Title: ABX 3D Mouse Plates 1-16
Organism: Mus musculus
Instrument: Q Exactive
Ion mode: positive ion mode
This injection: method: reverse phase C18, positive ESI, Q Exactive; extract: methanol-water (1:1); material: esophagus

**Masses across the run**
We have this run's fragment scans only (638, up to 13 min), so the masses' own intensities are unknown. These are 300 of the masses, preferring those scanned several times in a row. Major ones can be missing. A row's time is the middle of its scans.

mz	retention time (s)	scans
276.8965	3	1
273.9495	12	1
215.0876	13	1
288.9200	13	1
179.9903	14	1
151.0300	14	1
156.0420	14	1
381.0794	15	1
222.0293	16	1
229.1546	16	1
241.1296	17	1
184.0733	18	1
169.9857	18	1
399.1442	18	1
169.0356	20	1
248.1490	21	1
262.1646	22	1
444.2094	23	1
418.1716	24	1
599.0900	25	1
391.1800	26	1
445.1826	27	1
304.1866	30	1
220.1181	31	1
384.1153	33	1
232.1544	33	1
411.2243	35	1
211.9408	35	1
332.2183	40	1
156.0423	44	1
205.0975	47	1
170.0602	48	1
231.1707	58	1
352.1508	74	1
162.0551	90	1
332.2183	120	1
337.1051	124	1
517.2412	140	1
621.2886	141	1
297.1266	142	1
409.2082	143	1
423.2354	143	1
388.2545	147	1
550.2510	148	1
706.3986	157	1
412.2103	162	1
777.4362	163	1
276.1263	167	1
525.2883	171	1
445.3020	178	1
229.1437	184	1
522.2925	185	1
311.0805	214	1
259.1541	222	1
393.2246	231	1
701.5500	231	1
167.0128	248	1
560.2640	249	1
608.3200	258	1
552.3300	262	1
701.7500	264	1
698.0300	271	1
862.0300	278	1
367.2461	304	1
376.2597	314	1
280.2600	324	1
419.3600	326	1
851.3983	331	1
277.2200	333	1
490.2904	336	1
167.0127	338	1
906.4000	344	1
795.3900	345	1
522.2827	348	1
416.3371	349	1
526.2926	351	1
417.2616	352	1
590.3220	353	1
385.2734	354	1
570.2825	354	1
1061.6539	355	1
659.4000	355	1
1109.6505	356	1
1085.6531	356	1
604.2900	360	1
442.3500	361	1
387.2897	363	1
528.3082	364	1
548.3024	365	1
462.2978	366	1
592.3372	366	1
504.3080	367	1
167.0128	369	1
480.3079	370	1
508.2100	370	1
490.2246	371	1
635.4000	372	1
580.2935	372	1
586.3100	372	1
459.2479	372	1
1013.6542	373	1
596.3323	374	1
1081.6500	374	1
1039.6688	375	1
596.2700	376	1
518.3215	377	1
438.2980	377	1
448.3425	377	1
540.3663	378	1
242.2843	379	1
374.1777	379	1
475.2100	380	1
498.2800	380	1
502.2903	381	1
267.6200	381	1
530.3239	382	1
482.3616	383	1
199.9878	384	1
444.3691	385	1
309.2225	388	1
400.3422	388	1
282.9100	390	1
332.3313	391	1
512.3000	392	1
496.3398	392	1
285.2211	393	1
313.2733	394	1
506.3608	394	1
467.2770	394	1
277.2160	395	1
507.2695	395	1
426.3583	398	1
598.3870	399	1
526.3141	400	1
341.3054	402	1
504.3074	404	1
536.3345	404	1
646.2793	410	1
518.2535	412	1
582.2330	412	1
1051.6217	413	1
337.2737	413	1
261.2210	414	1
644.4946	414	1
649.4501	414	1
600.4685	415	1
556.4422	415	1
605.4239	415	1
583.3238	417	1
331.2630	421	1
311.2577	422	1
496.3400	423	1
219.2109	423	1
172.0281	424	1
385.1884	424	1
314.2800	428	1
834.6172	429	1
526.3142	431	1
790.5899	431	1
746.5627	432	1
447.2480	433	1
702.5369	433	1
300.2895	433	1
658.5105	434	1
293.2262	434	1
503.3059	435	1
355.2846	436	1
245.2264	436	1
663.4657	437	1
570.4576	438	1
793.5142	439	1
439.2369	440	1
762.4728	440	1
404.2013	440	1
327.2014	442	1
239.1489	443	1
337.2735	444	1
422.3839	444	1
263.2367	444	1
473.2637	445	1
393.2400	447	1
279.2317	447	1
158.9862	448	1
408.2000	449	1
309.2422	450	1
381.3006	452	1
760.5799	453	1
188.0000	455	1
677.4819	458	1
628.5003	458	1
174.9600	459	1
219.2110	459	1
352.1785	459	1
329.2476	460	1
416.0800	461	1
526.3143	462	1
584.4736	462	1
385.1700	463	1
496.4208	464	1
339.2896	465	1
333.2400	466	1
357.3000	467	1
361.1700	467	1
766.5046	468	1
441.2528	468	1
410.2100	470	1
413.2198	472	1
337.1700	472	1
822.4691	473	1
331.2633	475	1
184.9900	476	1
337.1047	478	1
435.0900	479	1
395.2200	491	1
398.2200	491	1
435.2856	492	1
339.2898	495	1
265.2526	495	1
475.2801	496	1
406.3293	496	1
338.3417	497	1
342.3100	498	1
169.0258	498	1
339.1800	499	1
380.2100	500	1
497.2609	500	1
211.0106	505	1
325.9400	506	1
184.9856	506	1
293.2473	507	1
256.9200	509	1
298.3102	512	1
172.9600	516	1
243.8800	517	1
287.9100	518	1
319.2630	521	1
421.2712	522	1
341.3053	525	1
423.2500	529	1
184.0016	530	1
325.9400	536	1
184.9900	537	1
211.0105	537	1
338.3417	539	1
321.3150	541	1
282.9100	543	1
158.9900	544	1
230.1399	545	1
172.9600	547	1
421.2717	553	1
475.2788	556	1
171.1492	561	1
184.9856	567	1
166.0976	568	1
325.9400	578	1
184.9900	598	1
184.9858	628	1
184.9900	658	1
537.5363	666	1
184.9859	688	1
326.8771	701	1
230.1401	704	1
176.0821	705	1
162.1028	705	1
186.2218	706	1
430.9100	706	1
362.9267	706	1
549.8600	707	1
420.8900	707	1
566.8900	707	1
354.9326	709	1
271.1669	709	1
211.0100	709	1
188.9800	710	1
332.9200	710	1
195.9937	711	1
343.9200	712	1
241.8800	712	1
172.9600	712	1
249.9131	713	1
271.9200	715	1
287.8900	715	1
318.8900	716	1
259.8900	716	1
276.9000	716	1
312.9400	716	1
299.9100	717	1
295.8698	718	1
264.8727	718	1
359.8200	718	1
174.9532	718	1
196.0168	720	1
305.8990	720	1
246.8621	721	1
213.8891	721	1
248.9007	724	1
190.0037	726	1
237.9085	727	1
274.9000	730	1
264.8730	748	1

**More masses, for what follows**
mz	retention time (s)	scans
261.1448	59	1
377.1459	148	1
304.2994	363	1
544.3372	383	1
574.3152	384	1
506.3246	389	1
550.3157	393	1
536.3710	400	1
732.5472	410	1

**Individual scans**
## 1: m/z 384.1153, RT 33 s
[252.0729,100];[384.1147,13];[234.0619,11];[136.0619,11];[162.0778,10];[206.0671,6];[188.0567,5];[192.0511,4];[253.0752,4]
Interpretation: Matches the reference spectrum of S-N6-succinyladenosine. Formula C14H17N5O8, ion [M+H]+, structure O=C(O)CC(Nc1ncnc2c1ncn2C1OC(CO)C(O)C1O)C(=O)O. Belongs to Nucleosides, nucleotides, and analogues / Purine nucleosides.
Peak assignments: 136.0619 = C5H6N5+ protonated adenine | 162.0778 = C7H8N5+ | 188.0567 = C8H6N5O+ | 252.0729 = C9H10N5O4+ | 384.1147 = precursor

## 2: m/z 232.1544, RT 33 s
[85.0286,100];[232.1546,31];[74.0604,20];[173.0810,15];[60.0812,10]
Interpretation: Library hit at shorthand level: CAR 4:0 | C11H22NO4 | [M]+.
Peak assignments: 60.0812 = C3H10N+ | 85.0286 = C4H5O2+ | 173.0810 = C8H13O4+ (C3H9N lost) | 232.1546 = precursor

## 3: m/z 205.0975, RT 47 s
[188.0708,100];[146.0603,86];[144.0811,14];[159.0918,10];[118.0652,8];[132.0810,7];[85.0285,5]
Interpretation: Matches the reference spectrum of Tryptophan. Formula C11H12N2O2, ion [M+H]+, structure NC(Cc1c[nH]c2ccccc12)C(=O)O. The isomer O=C(O)CNCc1c[nH]c2ccccc12 fits about as well. Belongs to Indoles and derivatives.
Peak assignments: 118.0652 = C8H8N+ (C3H5NO2 lost) | 132.0810 = C9H10N+ (C2H3NO2 lost) | 144.0811 = C10H10N+ (CH3NO2 lost) | 146.0603 = C9H8NO+ (C2H5NO lost) | 159.0918 = C10H11N2+ (CH2O2 lost) | 188.0708 = C11H10NO2+ (NH3 lost)

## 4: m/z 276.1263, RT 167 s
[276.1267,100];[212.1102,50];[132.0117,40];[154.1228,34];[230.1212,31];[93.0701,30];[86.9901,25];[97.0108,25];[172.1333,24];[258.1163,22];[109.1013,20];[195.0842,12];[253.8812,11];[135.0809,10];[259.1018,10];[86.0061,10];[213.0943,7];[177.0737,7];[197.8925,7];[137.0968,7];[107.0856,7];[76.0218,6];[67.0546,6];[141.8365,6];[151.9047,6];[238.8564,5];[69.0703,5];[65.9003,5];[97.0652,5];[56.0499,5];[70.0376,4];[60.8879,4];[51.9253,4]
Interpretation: [M+H]+ of C12H21NO4S; best candidate, uncertain: 2-(7-carboxyheptyl)-1,3-thiazolidine-4-carboxylic acid, O=C(O)CCCCCCCC1NC(C(=O)O)CS1. Class: Carboxylic acids and derivatives.
Peak assignments: 56.0499 = C3H6N+ | 67.0546 = C5H7+ | 69.0703 = C5H9+ | 76.0218 = C2H6NS+ | 86.0061 = C3H4NS+ | 86.9901 = C3H3OS+ | 93.0701 = C7H9+ | 97.0108 = C5H5S+ | 97.0652 = C6H9O+ | 107.0856 = C8H11+ | 109.1013 = C8H13+ | 132.0117 = C4H6NO2S+ | 135.0809 = C9H11O+ | 137.0968 = C9H13O+ | 154.1228 = C9H16NO+ | 172.1333 = C9H18NO2+ | 177.0737 = C11H13S+ | 195.0842 = C11H15OS+ | 212.1102 = C11H18NOS+ (CH2O2 + H2O lost) | 213.0943 = C11H17O2S+ (CH5NO2 lost) | 230.1212 = C11H20NO2S+ (CH2O2 lost) | 258.1163 = C12H20NO3S+ (H2O lost) | 276.1267 = precursor
Structure candidates for C12H21NO4S [M+H]+, most likely first: 2-(7-carboxyheptyl)-1,3-thiazolidine-4-carboxylic acid, O=C(O)CCCCCCCC1NC(C(=O)O)CS1 (66%) | something else (34%)

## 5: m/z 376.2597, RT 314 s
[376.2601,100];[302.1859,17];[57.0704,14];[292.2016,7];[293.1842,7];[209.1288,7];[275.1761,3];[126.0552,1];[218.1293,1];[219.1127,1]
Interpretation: Likely CC(C)(C)C(=O)Nc1cc(NC(=O)C(C)(C)C)cc(NC(=O)C(C)(C)C)c1 (C21H33N3O3, [M+H]+). Class: Benzene and substituted derivatives.
Peak assignments: 57.0704 = C4H9+ | 126.0552 = C6H8NO2+ | 209.1288 = C11H17N2O2+ | 218.1293 = C12H16N3O+ | 219.1127 = C12H15N2O2+ | 275.1761 = C16H23N2O2+ | 292.2016 = C16H26N3O2+ (C5H8O lost) | 302.1859 = C17H24N3O2+ (C4H10O lost) | 376.2601 = precursor
Structure candidates for C21H33N3O3 [M+H]+, most likely first: CC(C)(C)C(=O)Nc1cc(NC(=O)C(C)(C)C)cc(NC(=O)C(C)(C)C)c1 (74%) | something else (26%)

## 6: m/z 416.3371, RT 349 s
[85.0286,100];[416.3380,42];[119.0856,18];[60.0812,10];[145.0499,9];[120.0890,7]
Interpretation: Level 3: CAR 16:0;O | C23H45NO5 | [M+H]+.
Peak assignments: 60.0812 = C3H10N+ | 85.0286 = C4H5O2+ | 119.0856 = C9H11+ | 145.0499 = C6H9O4+ | 416.3380 = precursor

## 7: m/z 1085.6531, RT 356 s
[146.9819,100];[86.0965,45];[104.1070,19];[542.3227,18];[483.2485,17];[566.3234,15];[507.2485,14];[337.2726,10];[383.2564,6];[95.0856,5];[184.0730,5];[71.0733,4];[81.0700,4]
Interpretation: A weak lead: LPC 19:3, C27H50NO7P, [2M+Na]+. Another ion of the same compound would help confirm this.
Peak assignments: 81.0700 = C6H9+ | 86.0965 = C5H12N+ | 95.0856 = C7H11+ | 104.1070 = C5H14NO+ | 146.9819 = C2H5NaO4P+ | 337.2726 = C19H38NaO3+

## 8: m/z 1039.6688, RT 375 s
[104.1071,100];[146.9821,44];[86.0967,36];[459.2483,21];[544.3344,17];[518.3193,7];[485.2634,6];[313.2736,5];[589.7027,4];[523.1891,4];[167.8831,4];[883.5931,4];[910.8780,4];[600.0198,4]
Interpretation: Probably LPC 18:2, C26H50NO7P, as [2M+H]+. Another ion of the same compound would help confirm this.
Peak assignments: 86.0967 = C5H12N+ | 104.1071 = C5H14NO+ | 313.2736 = C19H37O3+

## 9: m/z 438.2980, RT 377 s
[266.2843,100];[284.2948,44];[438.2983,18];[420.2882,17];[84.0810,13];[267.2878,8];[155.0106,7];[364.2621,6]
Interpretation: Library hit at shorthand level: LPE O-16:1 | C21H44NO6P | [M+H]+.
Peak assignments: 84.0810 = C5H10N+ | 155.0106 = C3H8O5P+ | 266.2843 = C18H36N+ | 284.2948 = C18H38NO+ | 364.2621 = C18H39NO4P+ (C3H6O2 lost) | 420.2882 = C21H43NO5P+ (H2O lost) | 438.2983 = precursor

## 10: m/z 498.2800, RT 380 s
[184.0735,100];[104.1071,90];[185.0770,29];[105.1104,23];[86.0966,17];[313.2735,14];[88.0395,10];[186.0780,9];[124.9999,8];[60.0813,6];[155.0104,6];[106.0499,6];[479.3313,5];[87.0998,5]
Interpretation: A weak lead: LPS 16:0, C22H44NO9P, [M+H]+. This scan alone may not settle the call.
Peak assignments: 60.0813 = C3H10N+ | 86.0966 = C5H12N+ | 88.0395 = C3H6NO2+ | 104.1071 = C5H14NO+ | 106.0499 = C3H8NO3+ | 124.9999 = C2H6O4P+ | 155.0104 = C3H8O5P+ | 184.0735 = C5H15NO4P+ | 313.2735 = C19H37O3+

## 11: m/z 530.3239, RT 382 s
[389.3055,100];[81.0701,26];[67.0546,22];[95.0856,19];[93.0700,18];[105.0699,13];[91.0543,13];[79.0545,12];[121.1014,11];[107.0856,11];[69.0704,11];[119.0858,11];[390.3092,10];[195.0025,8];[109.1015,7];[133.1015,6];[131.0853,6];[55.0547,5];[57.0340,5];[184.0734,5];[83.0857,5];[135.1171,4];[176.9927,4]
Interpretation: Fragments are those of a lysophosphatidylethanolamine. Mass fits LPE 22:4, C27H48NO7P, as [M+H]+. Double-bond position and branching are not determined.
Peak assignments: 55.0547 = C4H7+ | 57.0340 = C3H5O+ | 67.0546 = C5H7+ | 69.0704 = C5H9+ | 79.0545 = C6H7+ | 81.0701 = C6H9+ | 83.0857 = C6H11+ | 91.0543 = C7H7+ | 93.0700 = C7H9+ | 95.0856 = C7H11+ | 105.0699 = C8H9+ | 107.0856 = C8H11+ | 109.1015 = C8H13+ | 119.0858 = C9H11+ | 121.1014 = C9H13+ | 131.0853 = C10H11+ | 133.1015 = C10H13+ | 135.1171 = C10H15+ | 389.3055 = C25H41O3+

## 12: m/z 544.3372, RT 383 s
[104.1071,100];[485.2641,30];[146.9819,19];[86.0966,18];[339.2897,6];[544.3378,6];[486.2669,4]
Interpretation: [M+Na]+ of LPC 18:1, C26H52NO7P; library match, given at the level the spectrum supports. The chain is known only by its carbons and double bonds.
Peak assignments: 86.0966 = C5H12N+ | 104.1071 = C5H14NO+ | 146.9819 = C2H5NaO4P+ | 339.2897 = C21H39O3+ | 485.2641 = C23H43NaO7P+ (C3H9N lost) | 544.3378 = precursor

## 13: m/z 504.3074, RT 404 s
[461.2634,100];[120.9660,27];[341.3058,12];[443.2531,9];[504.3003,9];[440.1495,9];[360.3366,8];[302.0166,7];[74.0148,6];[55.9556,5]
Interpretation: Probably LPE 18:0, C23H48NO7P, as [M+Na]+. This scan alone may not settle the call.
Peak assignments: 341.3058 = C21H41O3+ | 443.2531 = C21H41NaO6P+ (C2H7NO lost) | 461.2634 = C21H43NaO7P+ (C2H5N lost)

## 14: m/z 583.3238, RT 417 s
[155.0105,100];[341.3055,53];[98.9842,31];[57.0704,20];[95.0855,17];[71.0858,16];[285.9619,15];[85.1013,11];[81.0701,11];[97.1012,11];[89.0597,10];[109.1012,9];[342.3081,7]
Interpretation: Probably LPI 18:0, C27H53O12P, as [M+H-H2O]+. This scan alone may not settle the call.
Peak assignments: 57.0704 = C4H9+ | 71.0858 = C5H11+ | 81.0701 = C6H9+ | 85.1013 = C6H13+ | 89.0597 = C4H9O2+ | 95.0855 = C7H11+ | 97.1012 = C7H13+ | 98.9842 = H4O4P+ | 109.1012 = C8H13+ | 155.0105 = C3H8O5P+ | 341.3055 = C21H41O3+

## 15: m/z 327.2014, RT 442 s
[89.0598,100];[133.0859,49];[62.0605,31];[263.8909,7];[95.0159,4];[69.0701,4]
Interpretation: C14H30O8, seen as [M+H]+; assigned to heptaethylene glycol, OCCOCCOCCOCCOCCOCCOCCO.
Peak assignments: 69.0701 = C5H9+ | 89.0598 = C4H9O2+ | 133.0859 = C6H13O3+
Structure candidates for C14H30O8 [M+H]+, most likely first: heptaethylene glycol, OCCOCCOCCOCCOCCOCCOCCO (98%) | something else (2%)

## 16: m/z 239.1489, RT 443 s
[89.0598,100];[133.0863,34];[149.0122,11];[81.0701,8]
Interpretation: Likely pentaethylene glycol, OCCOCCOCCOCCOCCO (C10H22O6, [M+H]+). Class: Organooxygen compounds.
Peak assignments: 81.0701 = C6H9+ | 89.0598 = C4H9O2+ | 133.0863 = C6H13O3+
Structure candidates for C10H22O6 [M+H]+, most likely first: pentaethylene glycol, OCCOCCOCCOCCOCCO (88%) | something else (12%)

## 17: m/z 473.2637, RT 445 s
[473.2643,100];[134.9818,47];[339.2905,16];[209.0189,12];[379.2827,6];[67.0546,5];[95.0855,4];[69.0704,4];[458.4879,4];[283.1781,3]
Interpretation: [M+Na]+ of C22H43O7P; a weak lead is CCCCCCCCC=CCCCCCCCC(=O)OCC(O)COP(=O)(O)OC or something close to it. Class: Glycerophospholipids.
Peak assignments: 67.0546 = C5H7+ | 69.0704 = C5H9+ | 95.0855 = C7H11+ | 134.9818 = CH5NaO4P+ | 209.0189 = C4H11NaO6P+ | 339.2905 = C21H39O3+ | 379.2827 = C21H40NaO4+ (CH3O3P lost) | 473.2643 = precursor

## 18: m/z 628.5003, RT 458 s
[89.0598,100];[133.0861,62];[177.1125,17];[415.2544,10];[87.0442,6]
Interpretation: [M+NH4]+ of C32H66O10; a weak lead is CCCCCCCCCCCCCCOCCOCCOCCOCCOCCOCCOCCOCCOCCO or something close to it. Class: Organooxygen compounds.
Peak assignments: 87.0442 = C4H7O2+ | 89.0598 = C4H9O2+ | 133.0861 = C6H13O3+ | 177.1125 = C8H17O4+ | 415.2544 = C18H39O10+

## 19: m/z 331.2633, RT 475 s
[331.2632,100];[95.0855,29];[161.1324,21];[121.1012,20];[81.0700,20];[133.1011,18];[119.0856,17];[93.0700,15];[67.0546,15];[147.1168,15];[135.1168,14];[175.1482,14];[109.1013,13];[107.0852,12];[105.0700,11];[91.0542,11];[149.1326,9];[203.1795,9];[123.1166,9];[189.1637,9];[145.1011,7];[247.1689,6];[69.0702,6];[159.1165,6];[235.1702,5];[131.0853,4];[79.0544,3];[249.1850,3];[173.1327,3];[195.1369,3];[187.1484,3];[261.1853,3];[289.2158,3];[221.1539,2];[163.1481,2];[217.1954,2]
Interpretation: A weak lead: FA 22:4;O, C22H36O3, [M+H-H2O]+.
Peak assignments: 67.0546 = C5H7+ | 69.0702 = C5H9+ | 79.0544 = C6H7+ | 81.0700 = C6H9+ | 91.0542 = C7H7+ | 93.0700 = C7H9+ | 95.0855 = C7H11+ | 105.0700 = C8H9+ | 107.0852 = C8H11+ | 109.1013 = C8H13+ | 119.0856 = C9H11+ | 121.1012 = C9H13+ | 123.1166 = C9H15+ | 131.0853 = C10H11+ | 133.1011 = C10H13+ | 135.1168 = C10H15+ | 145.1011 = C11H13+ | 147.1168 = C11H15+ | 149.1326 = C11H17+ | 159.1165 = C12H15+ | 161.1324 = C12H17+ | 163.1481 = C12H19+ | 173.1327 = C13H17+ | 175.1482 = C13H19+ | 187.1484 = C14H19+ | 189.1637 = C14H21+ | 203.1795 = C15H23+ | 217.1954 = C16H25+ | 221.1539 = C14H21O2+ | 235.1702 = C15H23O2+ (C7H12 lost) | 247.1689 = C16H23O2+ (C6H12 lost) | 249.1850 = C16H25O2+ (C6H10 lost) | 261.1853 = C17H25O2+ (C5H10 lost) | 289.2158 = C19H29O2+ (C3H6 lost) | 331.2632 = precursor

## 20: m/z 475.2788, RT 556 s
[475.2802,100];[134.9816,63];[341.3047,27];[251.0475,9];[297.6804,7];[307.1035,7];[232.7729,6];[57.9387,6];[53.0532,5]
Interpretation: [M+Na]+ of C22H45O7P; a weak lead is CCCCCCCCCCCCCCCCCC(=O)OCC(O)COP(=O)(O)OC or something close to it.
Peak assignments: 134.9816 = CH5NaO4P+ | 341.3047 = C21H41O3+ | 475.2802 = precursor
Structure candidates for C22H45O7P [M+Na]+, most likely first: CCCCCCCCCCCCCCCCCC(=O)OCC(O)COP(=O)(O)OC (27%) | CCCCCCCCCCCCCCCCOCC(COP(=O)(O)OC)OC(C)=O (in silico) (5%) | something else (68%)

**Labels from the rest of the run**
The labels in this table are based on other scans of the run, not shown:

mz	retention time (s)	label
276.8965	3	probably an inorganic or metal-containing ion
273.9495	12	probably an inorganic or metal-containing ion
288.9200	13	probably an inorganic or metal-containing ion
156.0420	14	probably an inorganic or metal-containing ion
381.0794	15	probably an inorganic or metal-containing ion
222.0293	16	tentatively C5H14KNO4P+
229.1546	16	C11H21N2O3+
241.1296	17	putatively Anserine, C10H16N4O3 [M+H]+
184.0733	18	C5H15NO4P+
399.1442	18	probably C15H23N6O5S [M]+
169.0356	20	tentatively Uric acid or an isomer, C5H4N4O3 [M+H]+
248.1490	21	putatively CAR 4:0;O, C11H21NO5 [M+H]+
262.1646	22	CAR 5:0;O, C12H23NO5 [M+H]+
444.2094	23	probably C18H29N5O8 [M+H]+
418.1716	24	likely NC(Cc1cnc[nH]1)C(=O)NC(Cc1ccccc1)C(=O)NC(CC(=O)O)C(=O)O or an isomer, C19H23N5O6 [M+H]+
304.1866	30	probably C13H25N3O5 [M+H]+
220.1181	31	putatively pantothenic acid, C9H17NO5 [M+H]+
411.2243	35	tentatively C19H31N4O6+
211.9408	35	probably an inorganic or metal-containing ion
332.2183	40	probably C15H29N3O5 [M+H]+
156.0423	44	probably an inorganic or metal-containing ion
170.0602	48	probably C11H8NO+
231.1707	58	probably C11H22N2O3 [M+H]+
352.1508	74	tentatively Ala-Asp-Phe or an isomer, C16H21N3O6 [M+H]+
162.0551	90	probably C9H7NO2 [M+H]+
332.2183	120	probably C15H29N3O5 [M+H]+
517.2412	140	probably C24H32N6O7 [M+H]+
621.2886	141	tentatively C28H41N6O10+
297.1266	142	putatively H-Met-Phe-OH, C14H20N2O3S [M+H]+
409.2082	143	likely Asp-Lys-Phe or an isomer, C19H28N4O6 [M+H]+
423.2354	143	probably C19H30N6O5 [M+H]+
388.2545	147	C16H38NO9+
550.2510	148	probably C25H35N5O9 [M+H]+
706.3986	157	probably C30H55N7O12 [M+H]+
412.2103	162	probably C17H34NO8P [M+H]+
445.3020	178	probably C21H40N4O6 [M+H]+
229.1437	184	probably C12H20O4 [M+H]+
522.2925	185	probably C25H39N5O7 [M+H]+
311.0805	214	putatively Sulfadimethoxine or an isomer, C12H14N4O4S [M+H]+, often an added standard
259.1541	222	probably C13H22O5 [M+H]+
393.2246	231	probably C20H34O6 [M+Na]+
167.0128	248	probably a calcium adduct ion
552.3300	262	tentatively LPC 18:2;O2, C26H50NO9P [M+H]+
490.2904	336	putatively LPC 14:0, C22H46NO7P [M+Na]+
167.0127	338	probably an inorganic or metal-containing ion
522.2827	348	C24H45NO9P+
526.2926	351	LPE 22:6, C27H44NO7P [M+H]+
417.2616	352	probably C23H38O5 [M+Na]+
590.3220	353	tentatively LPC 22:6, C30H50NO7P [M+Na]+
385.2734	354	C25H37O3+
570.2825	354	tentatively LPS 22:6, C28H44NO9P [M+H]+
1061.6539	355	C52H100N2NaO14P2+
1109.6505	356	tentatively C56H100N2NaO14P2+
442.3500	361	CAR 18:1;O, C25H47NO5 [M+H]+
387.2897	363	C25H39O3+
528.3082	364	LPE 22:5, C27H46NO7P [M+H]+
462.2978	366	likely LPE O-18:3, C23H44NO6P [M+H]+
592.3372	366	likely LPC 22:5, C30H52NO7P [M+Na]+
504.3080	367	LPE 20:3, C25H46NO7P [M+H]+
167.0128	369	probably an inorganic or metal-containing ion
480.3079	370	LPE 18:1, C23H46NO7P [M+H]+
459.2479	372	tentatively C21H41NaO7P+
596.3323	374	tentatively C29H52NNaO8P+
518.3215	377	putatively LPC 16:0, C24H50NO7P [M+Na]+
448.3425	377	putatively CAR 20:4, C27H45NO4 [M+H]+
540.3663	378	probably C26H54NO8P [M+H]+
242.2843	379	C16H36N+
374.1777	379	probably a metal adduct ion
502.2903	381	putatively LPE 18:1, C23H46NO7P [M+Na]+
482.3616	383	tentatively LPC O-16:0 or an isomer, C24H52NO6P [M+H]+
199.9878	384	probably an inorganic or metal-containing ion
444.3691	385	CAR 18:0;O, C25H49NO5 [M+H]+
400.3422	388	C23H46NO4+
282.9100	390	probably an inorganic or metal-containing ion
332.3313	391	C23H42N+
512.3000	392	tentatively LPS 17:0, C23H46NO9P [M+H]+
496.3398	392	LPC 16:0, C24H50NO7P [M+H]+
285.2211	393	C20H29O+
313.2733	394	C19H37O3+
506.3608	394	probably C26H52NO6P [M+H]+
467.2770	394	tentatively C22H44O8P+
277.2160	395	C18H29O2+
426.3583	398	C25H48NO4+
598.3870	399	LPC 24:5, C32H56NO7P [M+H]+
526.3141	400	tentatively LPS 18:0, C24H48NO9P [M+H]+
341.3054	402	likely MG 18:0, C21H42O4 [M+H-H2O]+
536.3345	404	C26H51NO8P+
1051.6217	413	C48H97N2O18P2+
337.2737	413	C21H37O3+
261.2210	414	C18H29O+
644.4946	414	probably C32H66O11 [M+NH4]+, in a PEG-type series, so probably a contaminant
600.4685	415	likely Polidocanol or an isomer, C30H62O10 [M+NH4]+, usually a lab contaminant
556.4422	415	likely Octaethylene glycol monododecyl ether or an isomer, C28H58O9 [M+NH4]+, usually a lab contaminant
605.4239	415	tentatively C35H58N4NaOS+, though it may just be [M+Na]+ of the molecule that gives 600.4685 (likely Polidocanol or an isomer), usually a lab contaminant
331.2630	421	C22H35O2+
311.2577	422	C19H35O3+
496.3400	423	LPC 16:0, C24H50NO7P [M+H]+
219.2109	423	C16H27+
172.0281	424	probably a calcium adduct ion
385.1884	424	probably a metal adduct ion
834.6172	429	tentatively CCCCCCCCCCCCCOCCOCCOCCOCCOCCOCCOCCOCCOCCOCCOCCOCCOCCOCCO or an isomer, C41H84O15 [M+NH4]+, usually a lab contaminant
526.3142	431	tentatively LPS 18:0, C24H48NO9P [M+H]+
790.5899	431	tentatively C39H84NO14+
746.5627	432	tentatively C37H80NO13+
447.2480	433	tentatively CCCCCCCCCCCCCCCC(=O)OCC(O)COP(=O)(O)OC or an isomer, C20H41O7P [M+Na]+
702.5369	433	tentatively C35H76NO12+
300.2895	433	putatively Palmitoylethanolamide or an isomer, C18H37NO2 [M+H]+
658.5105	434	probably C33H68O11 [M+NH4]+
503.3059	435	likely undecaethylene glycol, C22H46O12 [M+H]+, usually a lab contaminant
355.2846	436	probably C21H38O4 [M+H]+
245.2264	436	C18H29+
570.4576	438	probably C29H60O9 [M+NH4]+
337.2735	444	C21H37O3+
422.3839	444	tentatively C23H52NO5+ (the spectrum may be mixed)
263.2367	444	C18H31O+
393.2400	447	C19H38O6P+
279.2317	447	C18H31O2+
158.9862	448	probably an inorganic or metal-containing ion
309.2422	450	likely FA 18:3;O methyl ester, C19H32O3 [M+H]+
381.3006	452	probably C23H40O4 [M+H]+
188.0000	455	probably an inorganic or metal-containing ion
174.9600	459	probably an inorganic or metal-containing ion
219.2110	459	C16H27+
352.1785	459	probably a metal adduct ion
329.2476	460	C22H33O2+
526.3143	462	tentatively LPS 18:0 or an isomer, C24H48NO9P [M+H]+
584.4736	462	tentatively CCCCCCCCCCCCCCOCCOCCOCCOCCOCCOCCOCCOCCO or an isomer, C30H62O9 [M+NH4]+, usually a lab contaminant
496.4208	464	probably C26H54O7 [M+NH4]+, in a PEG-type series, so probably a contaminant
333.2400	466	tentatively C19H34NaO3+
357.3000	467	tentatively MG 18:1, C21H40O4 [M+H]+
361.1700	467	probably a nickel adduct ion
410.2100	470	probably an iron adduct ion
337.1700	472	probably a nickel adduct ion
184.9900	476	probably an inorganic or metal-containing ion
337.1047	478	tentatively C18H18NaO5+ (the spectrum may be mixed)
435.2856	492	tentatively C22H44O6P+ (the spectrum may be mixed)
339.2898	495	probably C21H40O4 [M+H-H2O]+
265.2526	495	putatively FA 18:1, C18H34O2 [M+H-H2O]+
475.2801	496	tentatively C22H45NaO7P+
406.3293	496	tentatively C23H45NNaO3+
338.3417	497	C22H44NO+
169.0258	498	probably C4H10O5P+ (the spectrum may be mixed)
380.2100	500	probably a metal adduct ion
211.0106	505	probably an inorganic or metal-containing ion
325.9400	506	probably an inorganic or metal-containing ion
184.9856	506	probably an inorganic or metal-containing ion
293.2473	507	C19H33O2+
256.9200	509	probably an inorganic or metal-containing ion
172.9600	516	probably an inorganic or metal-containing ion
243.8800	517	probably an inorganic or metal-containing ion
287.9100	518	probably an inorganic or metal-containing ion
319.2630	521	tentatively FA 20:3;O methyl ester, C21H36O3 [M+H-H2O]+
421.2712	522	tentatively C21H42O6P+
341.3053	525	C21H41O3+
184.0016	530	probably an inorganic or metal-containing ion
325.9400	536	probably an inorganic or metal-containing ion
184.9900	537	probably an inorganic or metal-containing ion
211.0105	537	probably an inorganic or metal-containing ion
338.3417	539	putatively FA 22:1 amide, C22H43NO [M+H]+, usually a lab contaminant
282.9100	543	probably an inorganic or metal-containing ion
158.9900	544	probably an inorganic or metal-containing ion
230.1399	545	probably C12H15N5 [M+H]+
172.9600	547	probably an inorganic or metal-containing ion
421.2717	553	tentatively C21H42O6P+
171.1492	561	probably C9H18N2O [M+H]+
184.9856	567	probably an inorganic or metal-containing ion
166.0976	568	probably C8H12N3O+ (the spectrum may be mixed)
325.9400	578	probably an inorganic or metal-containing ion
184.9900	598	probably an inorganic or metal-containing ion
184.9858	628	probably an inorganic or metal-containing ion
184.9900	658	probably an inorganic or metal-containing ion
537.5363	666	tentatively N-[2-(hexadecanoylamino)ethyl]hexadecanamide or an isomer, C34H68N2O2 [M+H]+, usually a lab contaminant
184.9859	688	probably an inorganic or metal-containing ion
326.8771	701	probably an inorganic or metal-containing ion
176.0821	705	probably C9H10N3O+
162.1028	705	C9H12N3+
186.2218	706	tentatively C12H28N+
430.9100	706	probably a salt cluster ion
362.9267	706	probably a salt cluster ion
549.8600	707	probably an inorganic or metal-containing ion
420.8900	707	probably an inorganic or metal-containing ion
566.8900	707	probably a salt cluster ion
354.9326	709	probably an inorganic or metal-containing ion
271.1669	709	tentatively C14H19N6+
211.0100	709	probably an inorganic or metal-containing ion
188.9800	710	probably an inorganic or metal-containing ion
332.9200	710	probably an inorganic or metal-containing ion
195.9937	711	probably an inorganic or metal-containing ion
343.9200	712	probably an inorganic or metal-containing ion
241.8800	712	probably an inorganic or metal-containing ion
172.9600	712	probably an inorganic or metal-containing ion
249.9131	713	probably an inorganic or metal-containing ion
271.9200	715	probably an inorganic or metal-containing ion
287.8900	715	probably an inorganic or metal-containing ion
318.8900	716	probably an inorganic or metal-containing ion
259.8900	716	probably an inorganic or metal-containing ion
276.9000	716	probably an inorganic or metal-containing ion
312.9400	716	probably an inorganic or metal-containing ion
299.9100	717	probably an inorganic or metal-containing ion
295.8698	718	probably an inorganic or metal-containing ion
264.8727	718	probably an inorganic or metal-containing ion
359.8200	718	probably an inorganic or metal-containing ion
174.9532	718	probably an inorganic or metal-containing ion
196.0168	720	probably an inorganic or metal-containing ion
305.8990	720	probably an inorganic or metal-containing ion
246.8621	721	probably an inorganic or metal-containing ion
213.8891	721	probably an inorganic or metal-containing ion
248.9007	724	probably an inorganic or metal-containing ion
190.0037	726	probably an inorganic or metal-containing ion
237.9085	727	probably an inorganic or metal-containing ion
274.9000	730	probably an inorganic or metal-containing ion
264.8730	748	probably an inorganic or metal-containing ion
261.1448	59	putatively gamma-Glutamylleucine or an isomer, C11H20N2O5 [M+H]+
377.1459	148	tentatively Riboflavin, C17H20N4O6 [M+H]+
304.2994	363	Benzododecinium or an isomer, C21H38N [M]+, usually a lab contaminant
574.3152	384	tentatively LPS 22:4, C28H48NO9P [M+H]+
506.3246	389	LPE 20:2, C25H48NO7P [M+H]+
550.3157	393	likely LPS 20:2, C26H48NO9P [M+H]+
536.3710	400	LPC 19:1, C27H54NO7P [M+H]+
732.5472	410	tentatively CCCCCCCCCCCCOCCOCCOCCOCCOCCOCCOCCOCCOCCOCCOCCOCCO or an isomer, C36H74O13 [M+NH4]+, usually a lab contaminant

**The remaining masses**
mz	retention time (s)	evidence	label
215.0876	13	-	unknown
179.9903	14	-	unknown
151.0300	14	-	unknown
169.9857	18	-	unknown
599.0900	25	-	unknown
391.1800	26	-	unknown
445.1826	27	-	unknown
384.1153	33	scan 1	putatively S-N6-succinyladenosine, C14H17N5O8 [M+H]+
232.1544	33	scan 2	putatively CAR 4:0, C11H22NO4 [M]+
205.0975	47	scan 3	putatively Tryptophan or an isomer, C11H12N2O2 [M+H]+
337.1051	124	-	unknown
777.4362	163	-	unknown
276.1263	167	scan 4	tentatively 2-(7-carboxyheptyl)-1,3-thiazolidine-4-carboxylic acid, C12H21NO4S [M+H]+
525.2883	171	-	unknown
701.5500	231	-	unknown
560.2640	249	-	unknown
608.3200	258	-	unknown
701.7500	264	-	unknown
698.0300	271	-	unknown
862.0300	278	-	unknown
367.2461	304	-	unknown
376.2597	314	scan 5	likely CC(C)(C)C(=O)Nc1cc(NC(=O)C(C)(C)C)cc(NC(=O)C(C)(C)C)c1, C21H33N3O3 [M+H]+, usually a lab contaminant
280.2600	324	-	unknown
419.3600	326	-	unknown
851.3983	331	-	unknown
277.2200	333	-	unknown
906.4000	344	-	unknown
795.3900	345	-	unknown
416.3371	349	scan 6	CAR 16:0;O, C23H45NO5 [M+H]+
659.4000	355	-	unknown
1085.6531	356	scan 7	tentatively LPC 19:3, C27H50NO7P [2M+Na]+
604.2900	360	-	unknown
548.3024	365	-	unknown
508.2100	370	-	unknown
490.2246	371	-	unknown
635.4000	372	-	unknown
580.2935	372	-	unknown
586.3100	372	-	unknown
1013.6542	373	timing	probably [2M+Na]+ of the molecule that gives 518.3215 (putatively LPC 16:0)
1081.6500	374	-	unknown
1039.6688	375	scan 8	likely LPC 18:2, C26H50NO7P [2M+H]+
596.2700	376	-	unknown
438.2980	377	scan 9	putatively LPE O-16:1, C21H44NO6P [M+H]+
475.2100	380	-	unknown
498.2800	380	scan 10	tentatively LPS 16:0, C22H44NO9P [M+H]+
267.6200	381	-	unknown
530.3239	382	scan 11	LPE 22:4, C27H48NO7P [M+H]+
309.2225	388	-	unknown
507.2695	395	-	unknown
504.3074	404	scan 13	likely LPE 18:0, C23H48NO7P [M+Na]+
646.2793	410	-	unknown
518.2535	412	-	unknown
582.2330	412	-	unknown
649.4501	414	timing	probably [M+Na]+ of the molecule that gives 644.4946 (C32H66O11), in a PEG-type series, so probably a contaminant
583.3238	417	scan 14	likely LPI 18:0, C27H53O12P [M+H-H2O]+
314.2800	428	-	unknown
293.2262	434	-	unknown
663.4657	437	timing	probably [M+Na]+ of the molecule that gives 658.5105 (C33H68O11)
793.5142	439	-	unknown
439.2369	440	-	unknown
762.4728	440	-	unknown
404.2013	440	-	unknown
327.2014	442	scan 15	heptaethylene glycol, C14H30O8 [M+H]+, usually a lab contaminant
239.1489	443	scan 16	likely pentaethylene glycol, C10H22O6 [M+H]+, usually a lab contaminant
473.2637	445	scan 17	tentatively CCCCCCCCC=CCCCCCCCC(=O)OCC(O)COP(=O)(O)OC or an isomer, C22H43O7P [M+Na]+
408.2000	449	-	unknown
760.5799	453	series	likely an ethoxylated polymer, one of a series 44.026 Da apart in neutral mass
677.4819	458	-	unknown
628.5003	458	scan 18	tentatively CCCCCCCCCCCCCCOCCOCCOCCOCCOCCOCCOCCOCCOCCO or an isomer, C32H66O10 [M+NH4]+, usually a lab contaminant
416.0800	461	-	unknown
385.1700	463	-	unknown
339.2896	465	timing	probably [M+H-H2O]+ of the molecule that gives 357.3000 (tentatively MG 18:1)
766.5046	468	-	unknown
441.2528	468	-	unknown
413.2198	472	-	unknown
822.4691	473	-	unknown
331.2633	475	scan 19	tentatively FA 22:4;O, C22H36O3 [M+H-H2O]+
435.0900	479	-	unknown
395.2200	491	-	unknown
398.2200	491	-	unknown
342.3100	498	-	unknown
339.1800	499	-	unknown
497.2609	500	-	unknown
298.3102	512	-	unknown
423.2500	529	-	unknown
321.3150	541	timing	probably [M+H-NH3]+ of the molecule that gives 338.3417 (putatively FA 22:1 amide), usually a lab contaminant
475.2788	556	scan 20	tentatively CCCCCCCCCCCCCCCCCC(=O)OCC(O)COP(=O)(O)OC or an isomer, C22H45O7P [M+Na]+
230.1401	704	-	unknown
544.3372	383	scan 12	putatively LPC 18:1, C26H52NO7P [M+Na]+

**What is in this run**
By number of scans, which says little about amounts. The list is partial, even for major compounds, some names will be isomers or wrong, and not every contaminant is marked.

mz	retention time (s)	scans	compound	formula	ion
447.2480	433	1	tentatively CCCCCCCCCCCCCCCC(=O)OCC(O)COP(=O)(O)OC or an isomer	C20H41O7P	[M+Na]+
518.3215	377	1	putatively LPC 16:0	C24H50NO7P	[M+Na]+
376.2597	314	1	likely CC(C)(C)C(=O)Nc1cc(NC(=O)C(C)(C)C)cc(NC(=O)C(C)(C)C)c1, usually a lab contaminant	C21H33N3O3	[M+H]+
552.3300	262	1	tentatively LPC 18:2;O2	C26H50NO9P	[M+H]+
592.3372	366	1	likely LPC 22:5	C30H52NO7P	[M+Na]+
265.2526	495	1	putatively FA 18:1	C18H34O2	[M+H-H2O]+
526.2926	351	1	LPE 22:6	C27H44NO7P	[M+H]+
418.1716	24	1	likely NC(Cc1cnc[nH]1)C(=O)NC(Cc1ccccc1)C(=O)NC(CC(=O)O)C(=O)O or an isomer	C19H23N5O6	[M+H]+
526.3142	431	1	tentatively LPS 18:0	C24H48NO9P	[M+H]+
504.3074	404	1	likely LPE 18:0	C23H48NO7P	[M+Na]+
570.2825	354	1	tentatively LPS 22:6	C28H44NO9P	[M+H]+
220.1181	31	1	putatively pantothenic acid	C9H17NO5	[M+H]+
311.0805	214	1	putatively Sulfadimethoxine or an isomer, often an added standard	C12H14N4O4S	[M+H]+
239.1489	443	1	likely pentaethylene glycol, usually a lab contaminant	C10H22O6	[M+H]+
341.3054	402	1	likely MG 18:0	C21H42O4	[M+H-H2O]+
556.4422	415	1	likely Octaethylene glycol monododecyl ether or an isomer, usually a lab contaminant	C28H58O9	[M+NH4]+
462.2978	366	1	likely LPE O-18:3	C23H44NO6P	[M+H]+
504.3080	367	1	LPE 20:3	C25H46NO7P	[M+H]+
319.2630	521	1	tentatively FA 20:3;O methyl ester	C21H36O3	[M+H-H2O]+
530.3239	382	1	LPE 22:4	C27H48NO7P	[M+H]+
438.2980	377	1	putatively LPE O-16:1	C21H44NO6P	[M+H]+
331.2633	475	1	tentatively FA 22:4;O	C22H36O3	[M+H-H2O]+
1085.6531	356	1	tentatively LPC 19:3	C27H50NO7P	[2M+Na]+
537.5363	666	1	tentatively N-[2-(hexadecanoylamino)ethyl]hexadecanamide or an isomer, usually a lab contaminant	C34H68N2O2	[M+H]+
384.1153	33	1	putatively S-N6-succinyladenosine	C14H17N5O8	[M+H]+
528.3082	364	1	LPE 22:5	C27H46NO7P	[M+H]+
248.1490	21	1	putatively CAR 4:0;O	C11H21NO5	[M+H]+
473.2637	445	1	tentatively CCCCCCCCC=CCCCCCCCC(=O)OCC(O)COP(=O)(O)OC or an isomer	C22H43O7P	[M+Na]+
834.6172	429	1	tentatively CCCCCCCCCCCCCOCCOCCOCCOCCOCCOCCOCCOCCOCCOCCOCCOCCOCCOCCO or an isomer, usually a lab contaminant	C41H84O15	[M+NH4]+
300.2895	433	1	putatively Palmitoylethanolamide or an isomer	C18H37NO2	[M+H]+
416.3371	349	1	CAR 16:0;O	C23H45NO5	[M+H]+
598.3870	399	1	LPC 24:5	C32H56NO7P	[M+H]+
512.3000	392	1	tentatively LPS 17:0	C23H46NO9P	[M+H]+
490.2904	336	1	putatively LPC 14:0	C22H46NO7P	[M+Na]+
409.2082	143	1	likely Asp-Lys-Phe or an isomer	C19H28N4O6	[M+H]+
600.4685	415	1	likely Polidocanol or an isomer, usually a lab contaminant	C30H62O10	[M+NH4]+
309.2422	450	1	likely FA 18:3;O methyl ester	C19H32O3	[M+H]+
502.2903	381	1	putatively LPE 18:1	C23H46NO7P	[M+Na]+
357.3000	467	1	tentatively MG 18:1	C21H40O4	[M+H]+
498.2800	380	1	tentatively LPS 16:0	C22H44NO9P	[M+H]+
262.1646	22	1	CAR 5:0;O	C12H23NO5	[M+H]+
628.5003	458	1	tentatively CCCCCCCCCCCCCCOCCOCCOCCOCCOCCOCCOCCOCCOCCO or an isomer, usually a lab contaminant	C32H66O10	[M+NH4]+
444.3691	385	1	CAR 18:0;O	C25H49NO5	[M+H]+
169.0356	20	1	tentatively Uric acid or an isomer	C5H4N4O3	[M+H]+
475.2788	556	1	tentatively CCCCCCCCCCCCCCCCCC(=O)OCC(O)COP(=O)(O)OC or an isomer	C22H45O7P	[M+Na]+
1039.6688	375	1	likely LPC 18:2	C26H50NO7P	[2M+H]+
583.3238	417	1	likely LPI 18:0	C27H53O12P	[M+H-H2O]+
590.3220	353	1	tentatively LPC 22:6	C30H50NO7P	[M+Na]+
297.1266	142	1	putatively H-Met-Phe-OH	C14H20N2O3S	[M+H]+
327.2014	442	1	heptaethylene glycol, usually a lab contaminant	C14H30O8	[M+H]+
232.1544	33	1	putatively CAR 4:0	C11H22NO4	[M]+
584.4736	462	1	tentatively CCCCCCCCCCCCCCOCCOCCOCCOCCOCCOCCOCCOCCO or an isomer, usually a lab contaminant	C30H62O9	[M+NH4]+
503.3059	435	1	likely undecaethylene glycol, usually a lab contaminant	C22H46O12	[M+H]+
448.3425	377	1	putatively CAR 20:4	C27H45NO4	[M+H]+
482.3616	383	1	tentatively LPC O-16:0 or an isomer	C24H52NO6P	[M+H]+
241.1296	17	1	putatively Anserine	C10H16N4O3	[M+H]+
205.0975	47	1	putatively Tryptophan or an isomer	C11H12N2O2	[M+H]+
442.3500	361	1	CAR 18:1;O	C25H47NO5	[M+H]+
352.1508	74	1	tentatively Ala-Asp-Phe or an isomer	C16H21N3O6	[M+H]+
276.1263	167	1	tentatively 2-(7-carboxyheptyl)-1,3-thiazolidine-4-carboxylic acid	C12H21NO4S	[M+H]+
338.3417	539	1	putatively FA 22:1 amide, usually a lab contaminant	C22H43NO	[M+H]+
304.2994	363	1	Benzododecinium or an isomer, usually a lab contaminant	C21H38N	[M]+
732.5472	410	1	tentatively CCCCCCCCCCCCOCCOCCOCCOCCOCCOCCOCCOCCOCCOCCOCCOCCO or an isomer, usually a lab contaminant	C36H74O13	[M+NH4]+
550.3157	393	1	likely LPS 20:2	C26H48NO9P	[M+H]+
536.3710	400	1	LPC 19:1	C27H54NO7P	[M+H]+
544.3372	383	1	putatively LPC 18:1	C26H52NO7P	[M+Na]+
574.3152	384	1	tentatively LPS 22:4	C28H48NO9P	[M+H]+
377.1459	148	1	tentatively Riboflavin	C17H20N4O6	[M+H]+
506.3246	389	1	LPE 20:2	C25H48NO7P	[M+H]+
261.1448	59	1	putatively gamma-Glutamylleucine or an isomer	C11H20N2O5	[M+H]+